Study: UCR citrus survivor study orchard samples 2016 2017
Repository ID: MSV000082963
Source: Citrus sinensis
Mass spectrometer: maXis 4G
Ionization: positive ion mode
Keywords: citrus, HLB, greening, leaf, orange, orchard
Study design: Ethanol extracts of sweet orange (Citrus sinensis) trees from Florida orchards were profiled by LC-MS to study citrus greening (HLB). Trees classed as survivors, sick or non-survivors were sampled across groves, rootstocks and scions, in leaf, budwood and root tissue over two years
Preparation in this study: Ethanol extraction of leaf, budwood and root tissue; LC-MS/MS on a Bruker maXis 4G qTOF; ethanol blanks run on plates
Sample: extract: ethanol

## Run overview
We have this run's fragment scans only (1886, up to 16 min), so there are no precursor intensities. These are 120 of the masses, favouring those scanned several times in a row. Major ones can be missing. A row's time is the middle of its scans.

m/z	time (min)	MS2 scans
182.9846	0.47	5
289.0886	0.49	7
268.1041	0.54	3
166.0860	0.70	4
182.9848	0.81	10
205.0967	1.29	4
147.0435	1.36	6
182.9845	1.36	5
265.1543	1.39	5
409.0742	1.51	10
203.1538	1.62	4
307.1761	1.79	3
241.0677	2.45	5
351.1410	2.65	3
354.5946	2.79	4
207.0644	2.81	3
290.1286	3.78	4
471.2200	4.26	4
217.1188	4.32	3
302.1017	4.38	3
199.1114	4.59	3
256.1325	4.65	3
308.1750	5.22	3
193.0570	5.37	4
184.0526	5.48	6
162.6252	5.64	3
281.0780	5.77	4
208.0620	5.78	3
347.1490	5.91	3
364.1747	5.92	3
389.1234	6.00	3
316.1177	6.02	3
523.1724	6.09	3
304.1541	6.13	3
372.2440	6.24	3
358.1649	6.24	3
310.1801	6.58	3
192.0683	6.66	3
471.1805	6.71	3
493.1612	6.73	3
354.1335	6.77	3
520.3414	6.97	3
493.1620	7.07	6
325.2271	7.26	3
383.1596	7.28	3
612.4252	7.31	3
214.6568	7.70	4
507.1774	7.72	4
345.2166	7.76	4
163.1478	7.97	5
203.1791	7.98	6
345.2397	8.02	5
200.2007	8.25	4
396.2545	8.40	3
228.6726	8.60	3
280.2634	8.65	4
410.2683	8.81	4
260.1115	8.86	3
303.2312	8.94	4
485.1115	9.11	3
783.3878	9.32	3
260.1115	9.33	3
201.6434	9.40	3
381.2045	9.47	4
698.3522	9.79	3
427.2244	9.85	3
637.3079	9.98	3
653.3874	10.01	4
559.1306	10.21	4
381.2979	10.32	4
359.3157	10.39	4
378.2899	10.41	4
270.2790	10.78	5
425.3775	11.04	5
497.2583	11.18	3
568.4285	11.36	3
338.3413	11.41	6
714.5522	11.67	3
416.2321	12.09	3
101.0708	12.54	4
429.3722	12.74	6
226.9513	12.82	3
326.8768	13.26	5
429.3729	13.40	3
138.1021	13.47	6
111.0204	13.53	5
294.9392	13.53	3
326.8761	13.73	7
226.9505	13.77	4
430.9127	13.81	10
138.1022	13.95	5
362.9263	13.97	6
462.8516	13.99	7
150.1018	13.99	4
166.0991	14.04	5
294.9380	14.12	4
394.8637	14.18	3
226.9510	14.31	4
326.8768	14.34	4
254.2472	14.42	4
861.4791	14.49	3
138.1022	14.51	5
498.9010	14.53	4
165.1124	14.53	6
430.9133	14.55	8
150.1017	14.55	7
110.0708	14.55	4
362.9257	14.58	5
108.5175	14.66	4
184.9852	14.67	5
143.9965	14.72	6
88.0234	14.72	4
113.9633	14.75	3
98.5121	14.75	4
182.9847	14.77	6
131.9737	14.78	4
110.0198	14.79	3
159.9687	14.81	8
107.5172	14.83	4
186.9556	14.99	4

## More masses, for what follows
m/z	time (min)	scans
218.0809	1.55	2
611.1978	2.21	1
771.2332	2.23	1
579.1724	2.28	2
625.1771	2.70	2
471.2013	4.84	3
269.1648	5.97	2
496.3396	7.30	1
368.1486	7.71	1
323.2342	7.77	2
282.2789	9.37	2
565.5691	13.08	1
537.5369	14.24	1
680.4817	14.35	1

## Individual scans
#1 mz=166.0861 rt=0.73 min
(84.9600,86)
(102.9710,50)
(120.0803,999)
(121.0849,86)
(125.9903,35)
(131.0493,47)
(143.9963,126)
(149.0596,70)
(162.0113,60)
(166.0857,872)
[M+H]+ of C9H11NO2: Phenylalanine, NC(Cc1ccccc1)C(=O)O. Class: Carboxylic acids and derivatives.
Candidates for C9H11NO2 [M+H]+, with the chance of each:
  Phenylalanine, NC(Cc1ccccc1)C(=O)O (0.97)
  not listed (0.03)
Annotated peaks:
  120.0803 C8H10N+ phenylalanine immonium
  131.0493 C9H7O+ (loss of H2O + NH3)
  149.0596 C9H9O2+ (loss of NH3)
  166.0857 C9H12NO2+ (precursor)

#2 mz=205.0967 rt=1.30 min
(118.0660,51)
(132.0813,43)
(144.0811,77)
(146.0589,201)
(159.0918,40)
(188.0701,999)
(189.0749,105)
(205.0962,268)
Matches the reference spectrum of Tryptophan. Formula C11H12N2O2, ion [M+H]+, structure NC(Cc1c[nH]c2ccccc12)C(=O)O. Ambiguous: O=C(O)CNCc1c[nH]c2ccccc12 fits too. (Indoles and derivatives).
Annotated peaks:
  132.0813 C9H10N+ (loss of C2H3NO2)
  144.0811 C10H10N+ (loss of CH3NO2)
  146.0589 C9H8NO+ (loss of C2H5NO)
  159.0918 C10H11N2+ (loss of CH2O2)
  188.0701 C11H10NO2+ (loss of NH3)
  205.0962 C11H13N2O2+ (precursor)

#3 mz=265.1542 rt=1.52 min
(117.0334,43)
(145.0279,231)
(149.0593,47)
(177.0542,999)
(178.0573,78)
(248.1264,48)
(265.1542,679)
[M+H]+ of Feruloylputrescine (C14H20N2O3); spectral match. COc1cc(C=CC(=O)NCCCCN)ccc1O A positional isomer or stereoisomer could give the same spectrum.
Annotated peaks:
  117.0334 C8H5O+
  145.0279 C9H5O2+
  149.0593 C9H9O2+ (piece *C=Cc1ccc(O)c(OC)c1)
  177.0542 C10H9O3+ feruloyl acylium
  248.1264 C14H18NO3+ (loss of NH3)
  265.1542 C14H21N2O3+ (precursor)

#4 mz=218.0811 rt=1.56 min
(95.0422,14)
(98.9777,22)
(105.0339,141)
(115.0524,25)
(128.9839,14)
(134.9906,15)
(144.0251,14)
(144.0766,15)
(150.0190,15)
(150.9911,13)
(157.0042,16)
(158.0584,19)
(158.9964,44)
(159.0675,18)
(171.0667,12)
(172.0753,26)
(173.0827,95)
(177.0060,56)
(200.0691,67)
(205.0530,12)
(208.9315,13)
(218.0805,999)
[M+H]+ of C12H11NO3; best candidate, uncertain: 2-(1-methyl-4-oxoquinolin-2-yl)acetic acid, Cn1c(CC(=O)O)cc(=O)c2ccccc21. Class: Quinolines and derivatives.
Candidates for C12H11NO3 [M+H]+, with the chance of each:
  2-(1-methyl-4-oxoquinolin-2-yl)acetic acid, Cn1c(CC(=O)O)cc(=O)c2ccccc21 (0.55)
  2-(1-methyl-2-oxoquinolin-4-yl)acetic acid, Cn1c(=O)cc(CC(=O)O)c2ccccc21 (0.06)
  not listed (0.39)
Annotated peaks:
  105.0339 C7H5O+
  150.0190 C7H4NO3+ (loss of C5H8)
  159.0675 C10H9NO+•
  172.0753 C11H10NO+ (loss of CH2O2)
  173.0827 C11H11NO+•
  200.0691 C12H10NO2+ (loss of H2O)
  218.0805 C12H12NO3+ (precursor)

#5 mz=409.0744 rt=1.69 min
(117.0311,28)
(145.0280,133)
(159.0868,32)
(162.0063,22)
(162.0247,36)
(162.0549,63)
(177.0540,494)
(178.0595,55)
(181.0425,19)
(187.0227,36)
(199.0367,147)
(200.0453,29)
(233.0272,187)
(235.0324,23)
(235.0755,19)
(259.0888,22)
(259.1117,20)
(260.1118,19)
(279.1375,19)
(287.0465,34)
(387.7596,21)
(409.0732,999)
[M+Na]+ of C16H18O11; probably O-Feruloylgalactaric acid, COc1cc(C=CC(=O)OC(C(=O)O)C(O)C(O)C(O)C(=O)O)ccc1O or a near isomer. Class: Organooxygen compounds.
Candidates for C16H18O11 [M+Na]+, with the chance of each:
  O-Feruloylgalactaric acid, COc1cc(C=CC(=O)OC(C(=O)O)C(O)C(O)C(O)C(=O)O)ccc1O (0.49)
  not listed (0.51)
Annotated peaks:
  117.0311 C6H6NaO+
  145.0280 C9H5O2+
  177.0540 C10H9O3+
  187.0227 C7H7O6+
  199.0367 C10H8NaO3+
  409.0732 C16H18NaO11+ (precursor)

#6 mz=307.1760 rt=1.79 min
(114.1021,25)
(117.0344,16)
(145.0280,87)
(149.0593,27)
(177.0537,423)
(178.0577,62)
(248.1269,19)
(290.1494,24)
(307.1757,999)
Tentative: Feruloyl agmatine (C15H22N4O3, [M+H]+), COc1cc(C=CC(=O)NCCCCN=C(N)N)ccc1O, or a close isomer. (Phenylpropanoids and polyketides / Cinnamic acids and derivatives).
Annotated peaks:
  114.1021 C5H12N3+
  145.0280 C9H5O2+
  149.0593 C9H9O2+
  177.0537 C10H9O3+
  248.1269 C14H18NO3+ (loss of CH5N3)
  290.1494 C15H20N3O3+ (loss of NH3)
  307.1757 C15H23N4O3+ (precursor)

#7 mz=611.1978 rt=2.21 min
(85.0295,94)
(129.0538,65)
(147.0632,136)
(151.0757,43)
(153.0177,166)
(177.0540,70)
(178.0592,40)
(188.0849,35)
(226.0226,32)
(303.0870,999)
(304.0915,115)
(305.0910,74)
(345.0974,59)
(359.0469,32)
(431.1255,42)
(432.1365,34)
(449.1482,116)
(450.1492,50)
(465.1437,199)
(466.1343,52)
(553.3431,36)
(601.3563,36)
[M+H]+ of C28H34O15; a weak lead is Hesperidin, COc1ccc(C2CC(=O)c3c(O)cc(OC4OC(COC5OC(C)C(O)C(O)C5O)C(O)C(O)C4O)cc3O2)cc1O or something close to it. Class: Flavonoids.
Annotated peaks:
  129.0538 C6H9O3+
  151.0757 C9H11O2+
  153.0177 C7H5O4+
  177.0540 C10H9O3+
  303.0870 C16H15O6+
  345.0974 C18H17O7+

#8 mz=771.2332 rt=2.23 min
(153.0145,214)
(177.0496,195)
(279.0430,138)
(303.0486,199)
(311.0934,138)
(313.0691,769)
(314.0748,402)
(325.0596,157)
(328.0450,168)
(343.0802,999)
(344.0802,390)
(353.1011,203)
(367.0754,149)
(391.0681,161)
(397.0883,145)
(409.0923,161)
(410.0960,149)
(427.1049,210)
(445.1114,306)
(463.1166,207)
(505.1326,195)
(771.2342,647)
[M+H]+ of C34H42O20; a weak lead is 7-O-[alpha-rhamnosyl-(1->2)-glucosyl]isoscoparin, COc1cc(-c2cc(=O)c3c(O)c(C4OC(CO)C(O)C(O)C4O)c(OC4OC(CO)C(O)C(O)C4OC4OC(C)C(O)C(O)C4O)cc3o2)ccc1O or something close to it.
Candidates for C34H42O20 [M+H]+, with the chance of each:
  7-O-[alpha-rhamnosyl-(1->2)-glucosyl]isoscoparin, COc1cc(-c2cc(=O)c3c(O)c(C4OC(CO)C(O)C(O)C4O)c(OC4OC(CO)C(O)C(O)C4OC4OC(C)C(O)C(O)C4O)cc3o2)ccc1O (0.10)
  not listed (0.90)
Annotated peaks:
  303.0486 C15H11O7+
  313.0691 C17H13O6+
  343.0802 C18H15O7+
  353.1011 C20H17O6+
  397.0883 C21H17O8+
  409.0923 C22H17O8+
  410.0960 C22H18O8+•
  427.1049 C15H23O14+
  445.1114 C22H21O10+
  505.1326 C24H25O12+
  771.2342 C34H43O20+ (precursor)

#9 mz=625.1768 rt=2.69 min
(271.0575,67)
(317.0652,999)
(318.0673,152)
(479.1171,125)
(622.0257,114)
[M+H]+ of C28H32O16. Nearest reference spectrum isorhamnetin-3-O-rutinoside, COc1cc(-c2oc3cc(O)cc(O)c3c(=O)c2OC2OC(COC3OC(C)C(O)C(O)C3O)C(O)C(O)C2O)ccc1O; the fit is partial, so an isomer is as likely. Alternative with the same formula: Isorhamnetin 3-O-neohesperidoside (COc1cc(-c2oc3cc(O)cc(O)c3c(=O)c2OC2OC(CO)C(O)C(O)C2OC2OC(C)C(O)C(O)C2O)ccc1O). Compound class: Flavonoids.
Annotated peaks:
  317.0652 C16H13O7+
  479.1171 C22H23O12+

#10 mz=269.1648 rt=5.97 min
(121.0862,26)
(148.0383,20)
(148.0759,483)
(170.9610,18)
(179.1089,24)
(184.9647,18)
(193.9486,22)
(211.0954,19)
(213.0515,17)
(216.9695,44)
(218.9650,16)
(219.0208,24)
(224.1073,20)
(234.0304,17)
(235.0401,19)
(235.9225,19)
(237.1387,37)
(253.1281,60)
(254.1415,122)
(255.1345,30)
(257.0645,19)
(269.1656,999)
[M+H]+ of C17H20N2O; best candidate, uncertain: Michler`s ketone, CN(C)c1ccc(C(=O)c2ccc(N(C)C)cc2)cc1. Class: Benzene and substituted derivatives.
Candidates for C17H20N2O [M+H]+, with the chance of each:
  Michler`s ketone, CN(C)c1ccc(C(=O)c2ccc(N(C)C)cc2)cc1 (0.60)
  bis[3-(dimethylamino)phenyl]methanone, CN(C)c1cccc(C(=O)c2cccc(N(C)C)c2)c1 (0.07)
  not listed (0.33)
Annotated peaks:
  148.0759 C9H10NO+
  224.1073 C15H14NO+ (loss of C2H7N)
  237.1387 C16H17N2+ (loss of CH4O)
  254.1415 C16H18N2O+•
  269.1656 C17H21N2O+ (precursor)

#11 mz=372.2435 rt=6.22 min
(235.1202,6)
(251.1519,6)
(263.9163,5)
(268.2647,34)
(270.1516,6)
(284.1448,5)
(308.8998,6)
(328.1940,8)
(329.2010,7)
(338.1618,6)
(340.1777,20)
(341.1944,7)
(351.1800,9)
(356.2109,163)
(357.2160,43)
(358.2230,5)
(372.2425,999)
Putatively Gentian violet cation (C25H30N3, [M]+): C1=CC(=C(c2ccc(N(C)C)cc2)c2ccc(N(C)C)cc2)C=CC1=[N+](C)C.
Annotated peaks:
  251.1519 C17H19N2+
  329.2010 C23H25N2+ (loss of C2H5N)
  356.2109 C24H26N3+ (loss of CH4)
  372.2425 C25H30N3+ (precursor)

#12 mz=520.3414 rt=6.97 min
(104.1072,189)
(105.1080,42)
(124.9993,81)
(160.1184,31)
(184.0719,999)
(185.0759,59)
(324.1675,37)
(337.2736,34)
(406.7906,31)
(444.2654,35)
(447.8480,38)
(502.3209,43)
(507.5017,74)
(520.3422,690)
Lipid: LPC 18:2 (C26H50NO7P, [M+H]+). The chain is known only by its carbons and double bonds.
Annotated peaks:
  104.1072 C5H14NO+
  124.9993 C2H6O4P+
  184.0719 C5H15NO4P+
  520.3422 C26H51NO7P+ (precursor)

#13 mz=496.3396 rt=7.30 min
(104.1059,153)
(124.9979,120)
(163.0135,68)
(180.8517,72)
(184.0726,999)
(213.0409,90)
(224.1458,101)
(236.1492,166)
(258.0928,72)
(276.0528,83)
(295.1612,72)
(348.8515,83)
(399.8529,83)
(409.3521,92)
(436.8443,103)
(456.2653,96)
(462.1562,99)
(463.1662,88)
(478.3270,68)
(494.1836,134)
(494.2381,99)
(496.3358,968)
Lipid: LPC 16:0 (C24H50NO7P, [M+H]+). The spectrum gives chain length, not branching or attachment site.
Annotated peaks:
  104.1059 C5H14NO+
  184.0726 C5H15NO4P+
  478.3270 C24H49NO6P+ (loss of H2O)
  496.3358 C24H51NO7P+ (precursor)

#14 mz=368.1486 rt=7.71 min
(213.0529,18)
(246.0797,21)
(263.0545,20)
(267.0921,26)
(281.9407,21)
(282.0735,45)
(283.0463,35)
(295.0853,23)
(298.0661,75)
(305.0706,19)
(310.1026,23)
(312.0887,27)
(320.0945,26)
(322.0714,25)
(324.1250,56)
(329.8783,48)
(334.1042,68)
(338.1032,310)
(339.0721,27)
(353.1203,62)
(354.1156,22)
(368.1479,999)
[M+H]+ of C21H21NO5; best candidate, uncertain: Oxypalmatine, COc1cc2c(cc1OC)-c1cc3ccc(OC)c(OC)c3c(=O)n1CC2.
Candidates for C21H21NO5 [M+H]+, with the chance of each:
  Oxypalmatine, COc1cc2c(cc1OC)-c1cc3ccc(OC)c(OC)c3c(=O)n1CC2 (0.56)
  COc1ccc2cc3n(c(=O)c2c1)CCc1c-3cc(OC)c(OC)c1OC (0.04)
  COc1cc2c(cc1OC)CCN1C(=O)c3c(ccc(OC)c3OC)C1=C2 (0.03)
  not listed (0.37)
Annotated peaks:
  213.0529 C13H9O3+
  282.0735 C16H12NO4+ (loss of C5H10O)
  283.0463 C15H9NO5+•
  334.1042 C20H16NO4+
  338.1032 C19H16NO5+ (loss of C2H6)
  368.1479 C21H22NO5+ (precursor)

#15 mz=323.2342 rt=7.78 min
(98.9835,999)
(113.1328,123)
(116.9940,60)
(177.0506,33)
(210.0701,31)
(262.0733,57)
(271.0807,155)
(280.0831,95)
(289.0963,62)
[M+H]+ of C16H35O4P; best candidate, uncertain: Bis(2-ethylhexyl) phosphate, CCCCC(CC)COP(=O)(O)OCC(CC)CCCC. Class: Organic phosphoric acids and derivatives.
Candidates for C16H35O4P [M+H]+, with the chance of each:
  Bis(2-ethylhexyl) phosphate, CCCCC(CC)COP(=O)(O)OCC(CC)CCCC (0.60)
  not listed (0.40)
Annotated peaks:
  98.9835 H4O4P+
  113.1328 C8H17+

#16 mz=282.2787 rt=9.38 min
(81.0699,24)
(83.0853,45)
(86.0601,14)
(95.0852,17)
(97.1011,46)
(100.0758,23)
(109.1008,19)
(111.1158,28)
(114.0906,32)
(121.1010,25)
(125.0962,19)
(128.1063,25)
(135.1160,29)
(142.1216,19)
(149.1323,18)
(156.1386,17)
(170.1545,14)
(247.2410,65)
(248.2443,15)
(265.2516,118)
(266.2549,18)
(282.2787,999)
Tentatively the lipid FA 18:1 amide (C18H35NO, [M+H]+).
Annotated peaks:
  81.0699 C6H9+
  83.0853 C6H11+
  86.0601 C4H8NO+
  95.0852 C7H11+
  97.1011 C7H13+
  100.0758 C5H10NO+
  109.1008 C8H13+
  111.1158 C8H15+
  114.0906 C6H12NO+
  121.1010 C9H13+
  125.0962 C8H13O+
  128.1063 C7H14NO+
  135.1160 C10H15+
  142.1216 C8H16NO+
  149.1323 C11H17+
  156.1386 C9H18NO+
  170.1545 C10H20NO+
  247.2410 C18H31+ (loss of H2O + NH3)
  265.2516 C18H33O+ (loss of NH3)
  282.2787 C18H36NO+ (precursor)

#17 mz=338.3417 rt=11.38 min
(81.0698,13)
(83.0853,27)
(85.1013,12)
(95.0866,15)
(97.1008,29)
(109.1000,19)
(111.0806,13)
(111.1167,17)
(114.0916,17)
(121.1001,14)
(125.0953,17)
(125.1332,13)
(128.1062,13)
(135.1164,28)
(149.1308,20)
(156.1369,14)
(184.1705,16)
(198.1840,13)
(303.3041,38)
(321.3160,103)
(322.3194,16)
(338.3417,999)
[M+H]+ of FA 22:1 amide, C22H43NO; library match, given at the level the spectrum supports. The chain is known only by its carbons and double bonds. Belongs to fatty acid amide.
Annotated peaks:
  81.0698 C6H9+
  83.0853 C6H11+
  85.1013 C6H13+
  97.1008 C7H13+
  109.1000 C8H13+
  111.0806 C7H11O+
  111.1167 C8H15+
  114.0916 C6H12NO+
  121.1001 C9H13+
  125.0953 C8H13O+
  125.1332 C9H17+
  128.1062 C7H14NO+
  135.1164 C10H15+
  156.1369 C9H18NO+
  198.1840 C12H24NO+
  303.3041 C22H39+ (loss of H2O + NH3)
  321.3160 C22H41O+ (loss of NH3)
  338.3417 C22H44NO+ (precursor)

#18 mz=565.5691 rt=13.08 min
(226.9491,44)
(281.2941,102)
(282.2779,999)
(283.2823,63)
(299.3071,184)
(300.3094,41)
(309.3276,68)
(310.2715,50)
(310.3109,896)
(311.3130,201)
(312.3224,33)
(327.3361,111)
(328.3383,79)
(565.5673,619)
[M+H]+ of C36H72N2O2; probably N-[2-(hexadecanoylamino)ethyl]octadecanamide, CCCCCCCCCCCCCCCCCC(=O)NCCNC(=O)CCCCCCCCCCCCCCC or a near isomer.
Annotated peaks:
  281.2941 C18H37N2+
  282.2779 C18H36NO+
  309.3276 C20H41N2+
  310.2715 C19H36NO2+
  310.3109 C20H40NO+
  327.3361 C20H43N2O+
  565.5673 C36H73N2O2+ (precursor)

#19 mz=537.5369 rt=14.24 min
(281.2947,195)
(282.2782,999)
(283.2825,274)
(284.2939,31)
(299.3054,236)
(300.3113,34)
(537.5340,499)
[M+H]+ of C34H68N2O2; a weak lead is N-[2-(hexadecanoylamino)ethyl]hexadecanamide, CCCCCCCCCCCCCCCC(=O)NCCNC(=O)CCCCCCCCCCCCCCC or something close to it. Class: Fatty Acyls.
Annotated peaks:
  281.2947 C18H37N2+
  282.2782 C18H36NO+
  299.3054 C18H39N2O+
  537.5340 C34H69N2O2+ (precursor)

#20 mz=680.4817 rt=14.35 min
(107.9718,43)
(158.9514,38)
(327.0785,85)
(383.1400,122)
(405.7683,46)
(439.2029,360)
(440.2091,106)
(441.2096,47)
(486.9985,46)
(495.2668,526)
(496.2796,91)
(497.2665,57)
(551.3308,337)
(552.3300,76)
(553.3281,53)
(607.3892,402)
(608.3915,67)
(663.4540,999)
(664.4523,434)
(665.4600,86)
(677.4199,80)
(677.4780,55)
Likely Tris(2,4-di-tert-butylphenyl)phosphate, CC(C)(C)c1ccc(OP(=O)(Oc2ccc(C(C)(C)C)cc2C(C)(C)C)Oc2ccc(C(C)(C)C)cc2C(C)(C)C)c(C(C)(C)C)c1 (C42H63O4P, [M+NH4]+). Class: Organic phosphoric acids and derivatives.
Candidates for C42H63O4P [M+NH4]+, with the chance of each:
  Tris(2,4-di-tert-butylphenyl)phosphate, CC(C)(C)c1ccc(OP(=O)(Oc2ccc(C(C)(C)C)cc2C(C)(C)C)Oc2ccc(C(C)(C)C)cc2C(C)(C)C)c(C(C)(C)C)c1 (0.76)
  not listed (0.24)
Annotated peaks:
  383.1400 C22H24O4P+
  439.2029 C26H32O4P+
  495.2668 C30H40O4P+
  607.3892 C38H56O4P+ (loss of C4H11N)
  663.4540 C42H64O4P+ (loss of NH3)

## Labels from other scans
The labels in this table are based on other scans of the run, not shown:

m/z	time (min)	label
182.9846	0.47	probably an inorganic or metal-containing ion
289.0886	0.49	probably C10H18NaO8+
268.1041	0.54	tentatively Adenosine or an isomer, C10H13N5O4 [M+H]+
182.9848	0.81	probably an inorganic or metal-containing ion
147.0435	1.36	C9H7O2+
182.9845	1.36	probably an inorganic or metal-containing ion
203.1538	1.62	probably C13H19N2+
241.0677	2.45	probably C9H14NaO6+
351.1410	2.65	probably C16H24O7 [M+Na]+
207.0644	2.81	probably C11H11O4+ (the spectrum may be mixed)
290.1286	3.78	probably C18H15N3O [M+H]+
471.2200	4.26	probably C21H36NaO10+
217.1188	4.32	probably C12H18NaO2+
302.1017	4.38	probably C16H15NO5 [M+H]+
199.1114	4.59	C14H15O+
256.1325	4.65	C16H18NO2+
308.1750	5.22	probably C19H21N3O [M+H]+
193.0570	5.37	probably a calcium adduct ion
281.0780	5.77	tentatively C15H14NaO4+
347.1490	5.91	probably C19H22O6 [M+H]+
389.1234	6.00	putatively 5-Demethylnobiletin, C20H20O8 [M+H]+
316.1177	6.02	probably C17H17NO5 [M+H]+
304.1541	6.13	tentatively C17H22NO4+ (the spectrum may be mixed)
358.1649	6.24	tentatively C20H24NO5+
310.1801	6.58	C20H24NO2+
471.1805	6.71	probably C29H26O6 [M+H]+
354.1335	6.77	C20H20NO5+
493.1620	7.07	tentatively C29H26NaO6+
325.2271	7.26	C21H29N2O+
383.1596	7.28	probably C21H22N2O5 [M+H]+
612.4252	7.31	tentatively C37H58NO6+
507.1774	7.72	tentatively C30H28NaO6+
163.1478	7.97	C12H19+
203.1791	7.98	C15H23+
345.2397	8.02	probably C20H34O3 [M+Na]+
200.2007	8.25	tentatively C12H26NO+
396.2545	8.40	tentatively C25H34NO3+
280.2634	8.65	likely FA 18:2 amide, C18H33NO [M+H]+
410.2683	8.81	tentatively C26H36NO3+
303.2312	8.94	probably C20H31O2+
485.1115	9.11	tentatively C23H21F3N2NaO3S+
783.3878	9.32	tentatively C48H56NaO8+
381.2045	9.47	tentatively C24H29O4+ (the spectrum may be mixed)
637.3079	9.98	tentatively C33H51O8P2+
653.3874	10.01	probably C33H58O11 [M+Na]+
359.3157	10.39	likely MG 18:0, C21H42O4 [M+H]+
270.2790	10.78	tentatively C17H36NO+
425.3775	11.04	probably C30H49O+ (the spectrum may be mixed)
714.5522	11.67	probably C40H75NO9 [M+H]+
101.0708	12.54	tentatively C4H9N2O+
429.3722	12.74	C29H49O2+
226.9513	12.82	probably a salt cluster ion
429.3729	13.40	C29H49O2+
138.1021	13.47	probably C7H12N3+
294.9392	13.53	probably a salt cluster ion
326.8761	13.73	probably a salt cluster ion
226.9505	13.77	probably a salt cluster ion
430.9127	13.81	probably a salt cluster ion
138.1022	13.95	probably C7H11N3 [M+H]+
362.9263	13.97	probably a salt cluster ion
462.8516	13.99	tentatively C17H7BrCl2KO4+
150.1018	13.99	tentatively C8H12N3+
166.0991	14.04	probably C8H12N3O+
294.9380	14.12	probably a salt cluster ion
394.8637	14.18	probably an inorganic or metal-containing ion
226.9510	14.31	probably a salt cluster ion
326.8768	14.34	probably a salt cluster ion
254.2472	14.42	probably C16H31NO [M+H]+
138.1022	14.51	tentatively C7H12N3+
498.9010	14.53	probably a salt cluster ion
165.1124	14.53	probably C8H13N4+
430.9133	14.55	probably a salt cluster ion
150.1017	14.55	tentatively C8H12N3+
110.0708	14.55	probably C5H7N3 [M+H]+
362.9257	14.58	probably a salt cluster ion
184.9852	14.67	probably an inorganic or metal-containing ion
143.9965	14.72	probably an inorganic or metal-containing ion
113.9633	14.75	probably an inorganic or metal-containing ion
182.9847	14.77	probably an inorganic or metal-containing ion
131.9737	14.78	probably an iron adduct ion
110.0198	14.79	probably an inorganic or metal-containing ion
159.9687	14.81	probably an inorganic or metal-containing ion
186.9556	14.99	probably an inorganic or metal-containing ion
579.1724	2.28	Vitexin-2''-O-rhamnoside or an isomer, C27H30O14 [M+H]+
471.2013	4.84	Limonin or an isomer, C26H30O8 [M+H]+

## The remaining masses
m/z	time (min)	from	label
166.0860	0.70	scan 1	Phenylalanine, C9H11NO2 [M+H]+
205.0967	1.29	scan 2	putatively Tryptophan or an isomer, C11H12N2O2 [M+H]+
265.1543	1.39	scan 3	putatively Feruloylputrescine, C14H20N2O3 [M+H]+
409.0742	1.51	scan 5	likely O-Feruloylgalactaric acid or an isomer, C16H18O11 [M+Na]+
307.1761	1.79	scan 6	tentatively Feruloyl agmatine or an isomer, C15H22N4O3 [M+H]+
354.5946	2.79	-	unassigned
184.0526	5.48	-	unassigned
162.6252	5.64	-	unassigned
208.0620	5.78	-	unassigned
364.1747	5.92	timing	probably [M+NH4]+ of the molecule that gives 347.1490 (C19H22O6)
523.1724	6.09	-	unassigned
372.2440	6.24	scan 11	putatively Gentian violet cation, C25H30N3 [M]+, usually a lab contaminant
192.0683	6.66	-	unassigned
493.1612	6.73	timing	probably [M+Na]+ of the molecule that gives 471.1805 (C29H26O6)
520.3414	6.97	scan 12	LPC 18:2, C26H50NO7P [M+H]+
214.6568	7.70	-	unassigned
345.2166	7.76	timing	probably [M+Na]+ of the molecule that gives 323.2342 (tentatively Bis(2-ethylhexyl) phosphate), usually a lab contaminant
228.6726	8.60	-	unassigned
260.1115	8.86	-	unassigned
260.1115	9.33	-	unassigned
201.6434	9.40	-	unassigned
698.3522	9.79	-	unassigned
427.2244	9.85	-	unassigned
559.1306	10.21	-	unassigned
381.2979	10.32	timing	probably [M+Na]+ of the molecule that gives 359.3157 (likely MG 18:0)
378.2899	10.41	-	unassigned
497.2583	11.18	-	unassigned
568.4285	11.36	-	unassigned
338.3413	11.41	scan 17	putatively FA 22:1 amide, C22H43NO [M+H]+, usually a lab contaminant
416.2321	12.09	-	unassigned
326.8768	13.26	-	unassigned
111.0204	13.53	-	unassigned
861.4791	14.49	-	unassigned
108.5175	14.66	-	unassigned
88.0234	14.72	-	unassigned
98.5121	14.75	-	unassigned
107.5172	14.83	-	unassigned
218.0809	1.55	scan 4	tentatively 2-(1-methyl-4-oxoquinolin-2-yl)acetic acid, C12H11NO3 [M+H]+
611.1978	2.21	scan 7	tentatively Hesperidin or an isomer, C28H34O15 [M+H]+
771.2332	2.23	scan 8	tentatively 7-O-[alpha-rhamnosyl-(1->2)-glucosyl]isoscoparin or an isomer, C34H42O20 [M+H]+
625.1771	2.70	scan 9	tentatively isorhamnetin-3-O-rutinoside or an isomer, C28H32O16 [M+H]+
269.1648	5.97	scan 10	tentatively Michler`s ketone, C17H20N2O [M+H]+, usually a lab contaminant
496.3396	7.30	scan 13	LPC 16:0, C24H50NO7P [M+H]+
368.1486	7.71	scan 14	tentatively Oxypalmatine, C21H21NO5 [M+H]+
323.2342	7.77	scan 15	tentatively Bis(2-ethylhexyl) phosphate, C16H35O4P [M+H]+, usually a lab contaminant
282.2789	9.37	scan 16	tentatively FA 18:1 amide, C18H35NO [M+H]+, usually a lab contaminant
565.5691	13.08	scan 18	likely N-[2-(hexadecanoylamino)ethyl]octadecanamide or an isomer, C36H72N2O2 [M+H]+, usually a lab contaminant
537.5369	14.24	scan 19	tentatively N-[2-(hexadecanoylamino)ethyl]hexadecanamide or an isomer, C34H68N2O2 [M+H]+, usually a lab contaminant
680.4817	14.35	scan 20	likely Tris(2,4-di-tert-butylphenyl)phosphate, C42H63O4P [M+NH4]+, usually a lab contaminant

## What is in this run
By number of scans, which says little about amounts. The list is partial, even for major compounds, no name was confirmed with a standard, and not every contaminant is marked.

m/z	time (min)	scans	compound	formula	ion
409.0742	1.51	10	likely O-Feruloylgalactaric acid or an isomer	C16H18O11	[M+Na]+
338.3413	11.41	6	putatively FA 22:1 amide, usually a lab contaminant	C22H43NO	[M+H]+
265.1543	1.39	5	putatively Feruloylputrescine	C14H20N2O3	[M+H]+
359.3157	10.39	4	likely MG 18:0	C21H42O4	[M+H]+
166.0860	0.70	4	Phenylalanine	C9H11NO2	[M+H]+
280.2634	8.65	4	likely FA 18:2 amide	C18H33NO	[M+H]+
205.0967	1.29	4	putatively Tryptophan or an isomer	C11H12N2O2	[M+H]+
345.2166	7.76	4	tentatively Bis(2-ethylhexyl) phosphate, usually a lab contaminant	C16H35O4P	probably [M+Na]+
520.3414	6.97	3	LPC 18:2	C26H50NO7P	[M+H]+
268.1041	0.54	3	tentatively Adenosine or an isomer	C10H13N5O4	[M+H]+
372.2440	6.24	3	putatively Gentian violet cation, usually a lab contaminant	C25H30N3	[M]+
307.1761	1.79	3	tentatively Feruloyl agmatine or an isomer	C15H22N4O3	[M+H]+
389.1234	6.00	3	putatively 5-Demethylnobiletin	C20H20O8	[M+H]+
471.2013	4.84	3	Limonin or an isomer	C26H30O8	[M+H]+
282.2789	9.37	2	tentatively FA 18:1 amide, usually a lab contaminant	C18H35NO	[M+H]+
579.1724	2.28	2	Vitexin-2''-O-rhamnoside or an isomer	C27H30O14	[M+H]+
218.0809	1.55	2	tentatively 2-(1-methyl-4-oxoquinolin-2-yl)acetic acid	C12H11NO3	[M+H]+
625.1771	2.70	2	tentatively isorhamnetin-3-O-rutinoside or an isomer	C28H32O16	[M+H]+
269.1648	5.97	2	tentatively Michler`s ketone, usually a lab contaminant	C17H20N2O	[M+H]+
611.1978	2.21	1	tentatively Hesperidin or an isomer	C28H34O15	[M+H]+
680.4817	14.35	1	likely Tris(2,4-di-tert-butylphenyl)phosphate, usually a lab contaminant	C42H63O4P	[M+NH4]+
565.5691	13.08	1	likely N-[2-(hexadecanoylamino)ethyl]octadecanamide or an isomer, usually a lab contaminant	C36H72N2O2	[M+H]+
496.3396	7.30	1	LPC 16:0	C24H50NO7P	[M+H]+
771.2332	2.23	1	tentatively 7-O-[alpha-rhamnosyl-(1->2)-glucosyl]isoscoparin or an isomer	C34H42O20	[M+H]+
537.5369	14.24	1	tentatively N-[2-(hexadecanoylamino)ethyl]hexadecanamide or an isomer, usually a lab contaminant	C34H68N2O2	[M+H]+
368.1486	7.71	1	tentatively Oxypalmatine	C21H21NO5	[M+H]+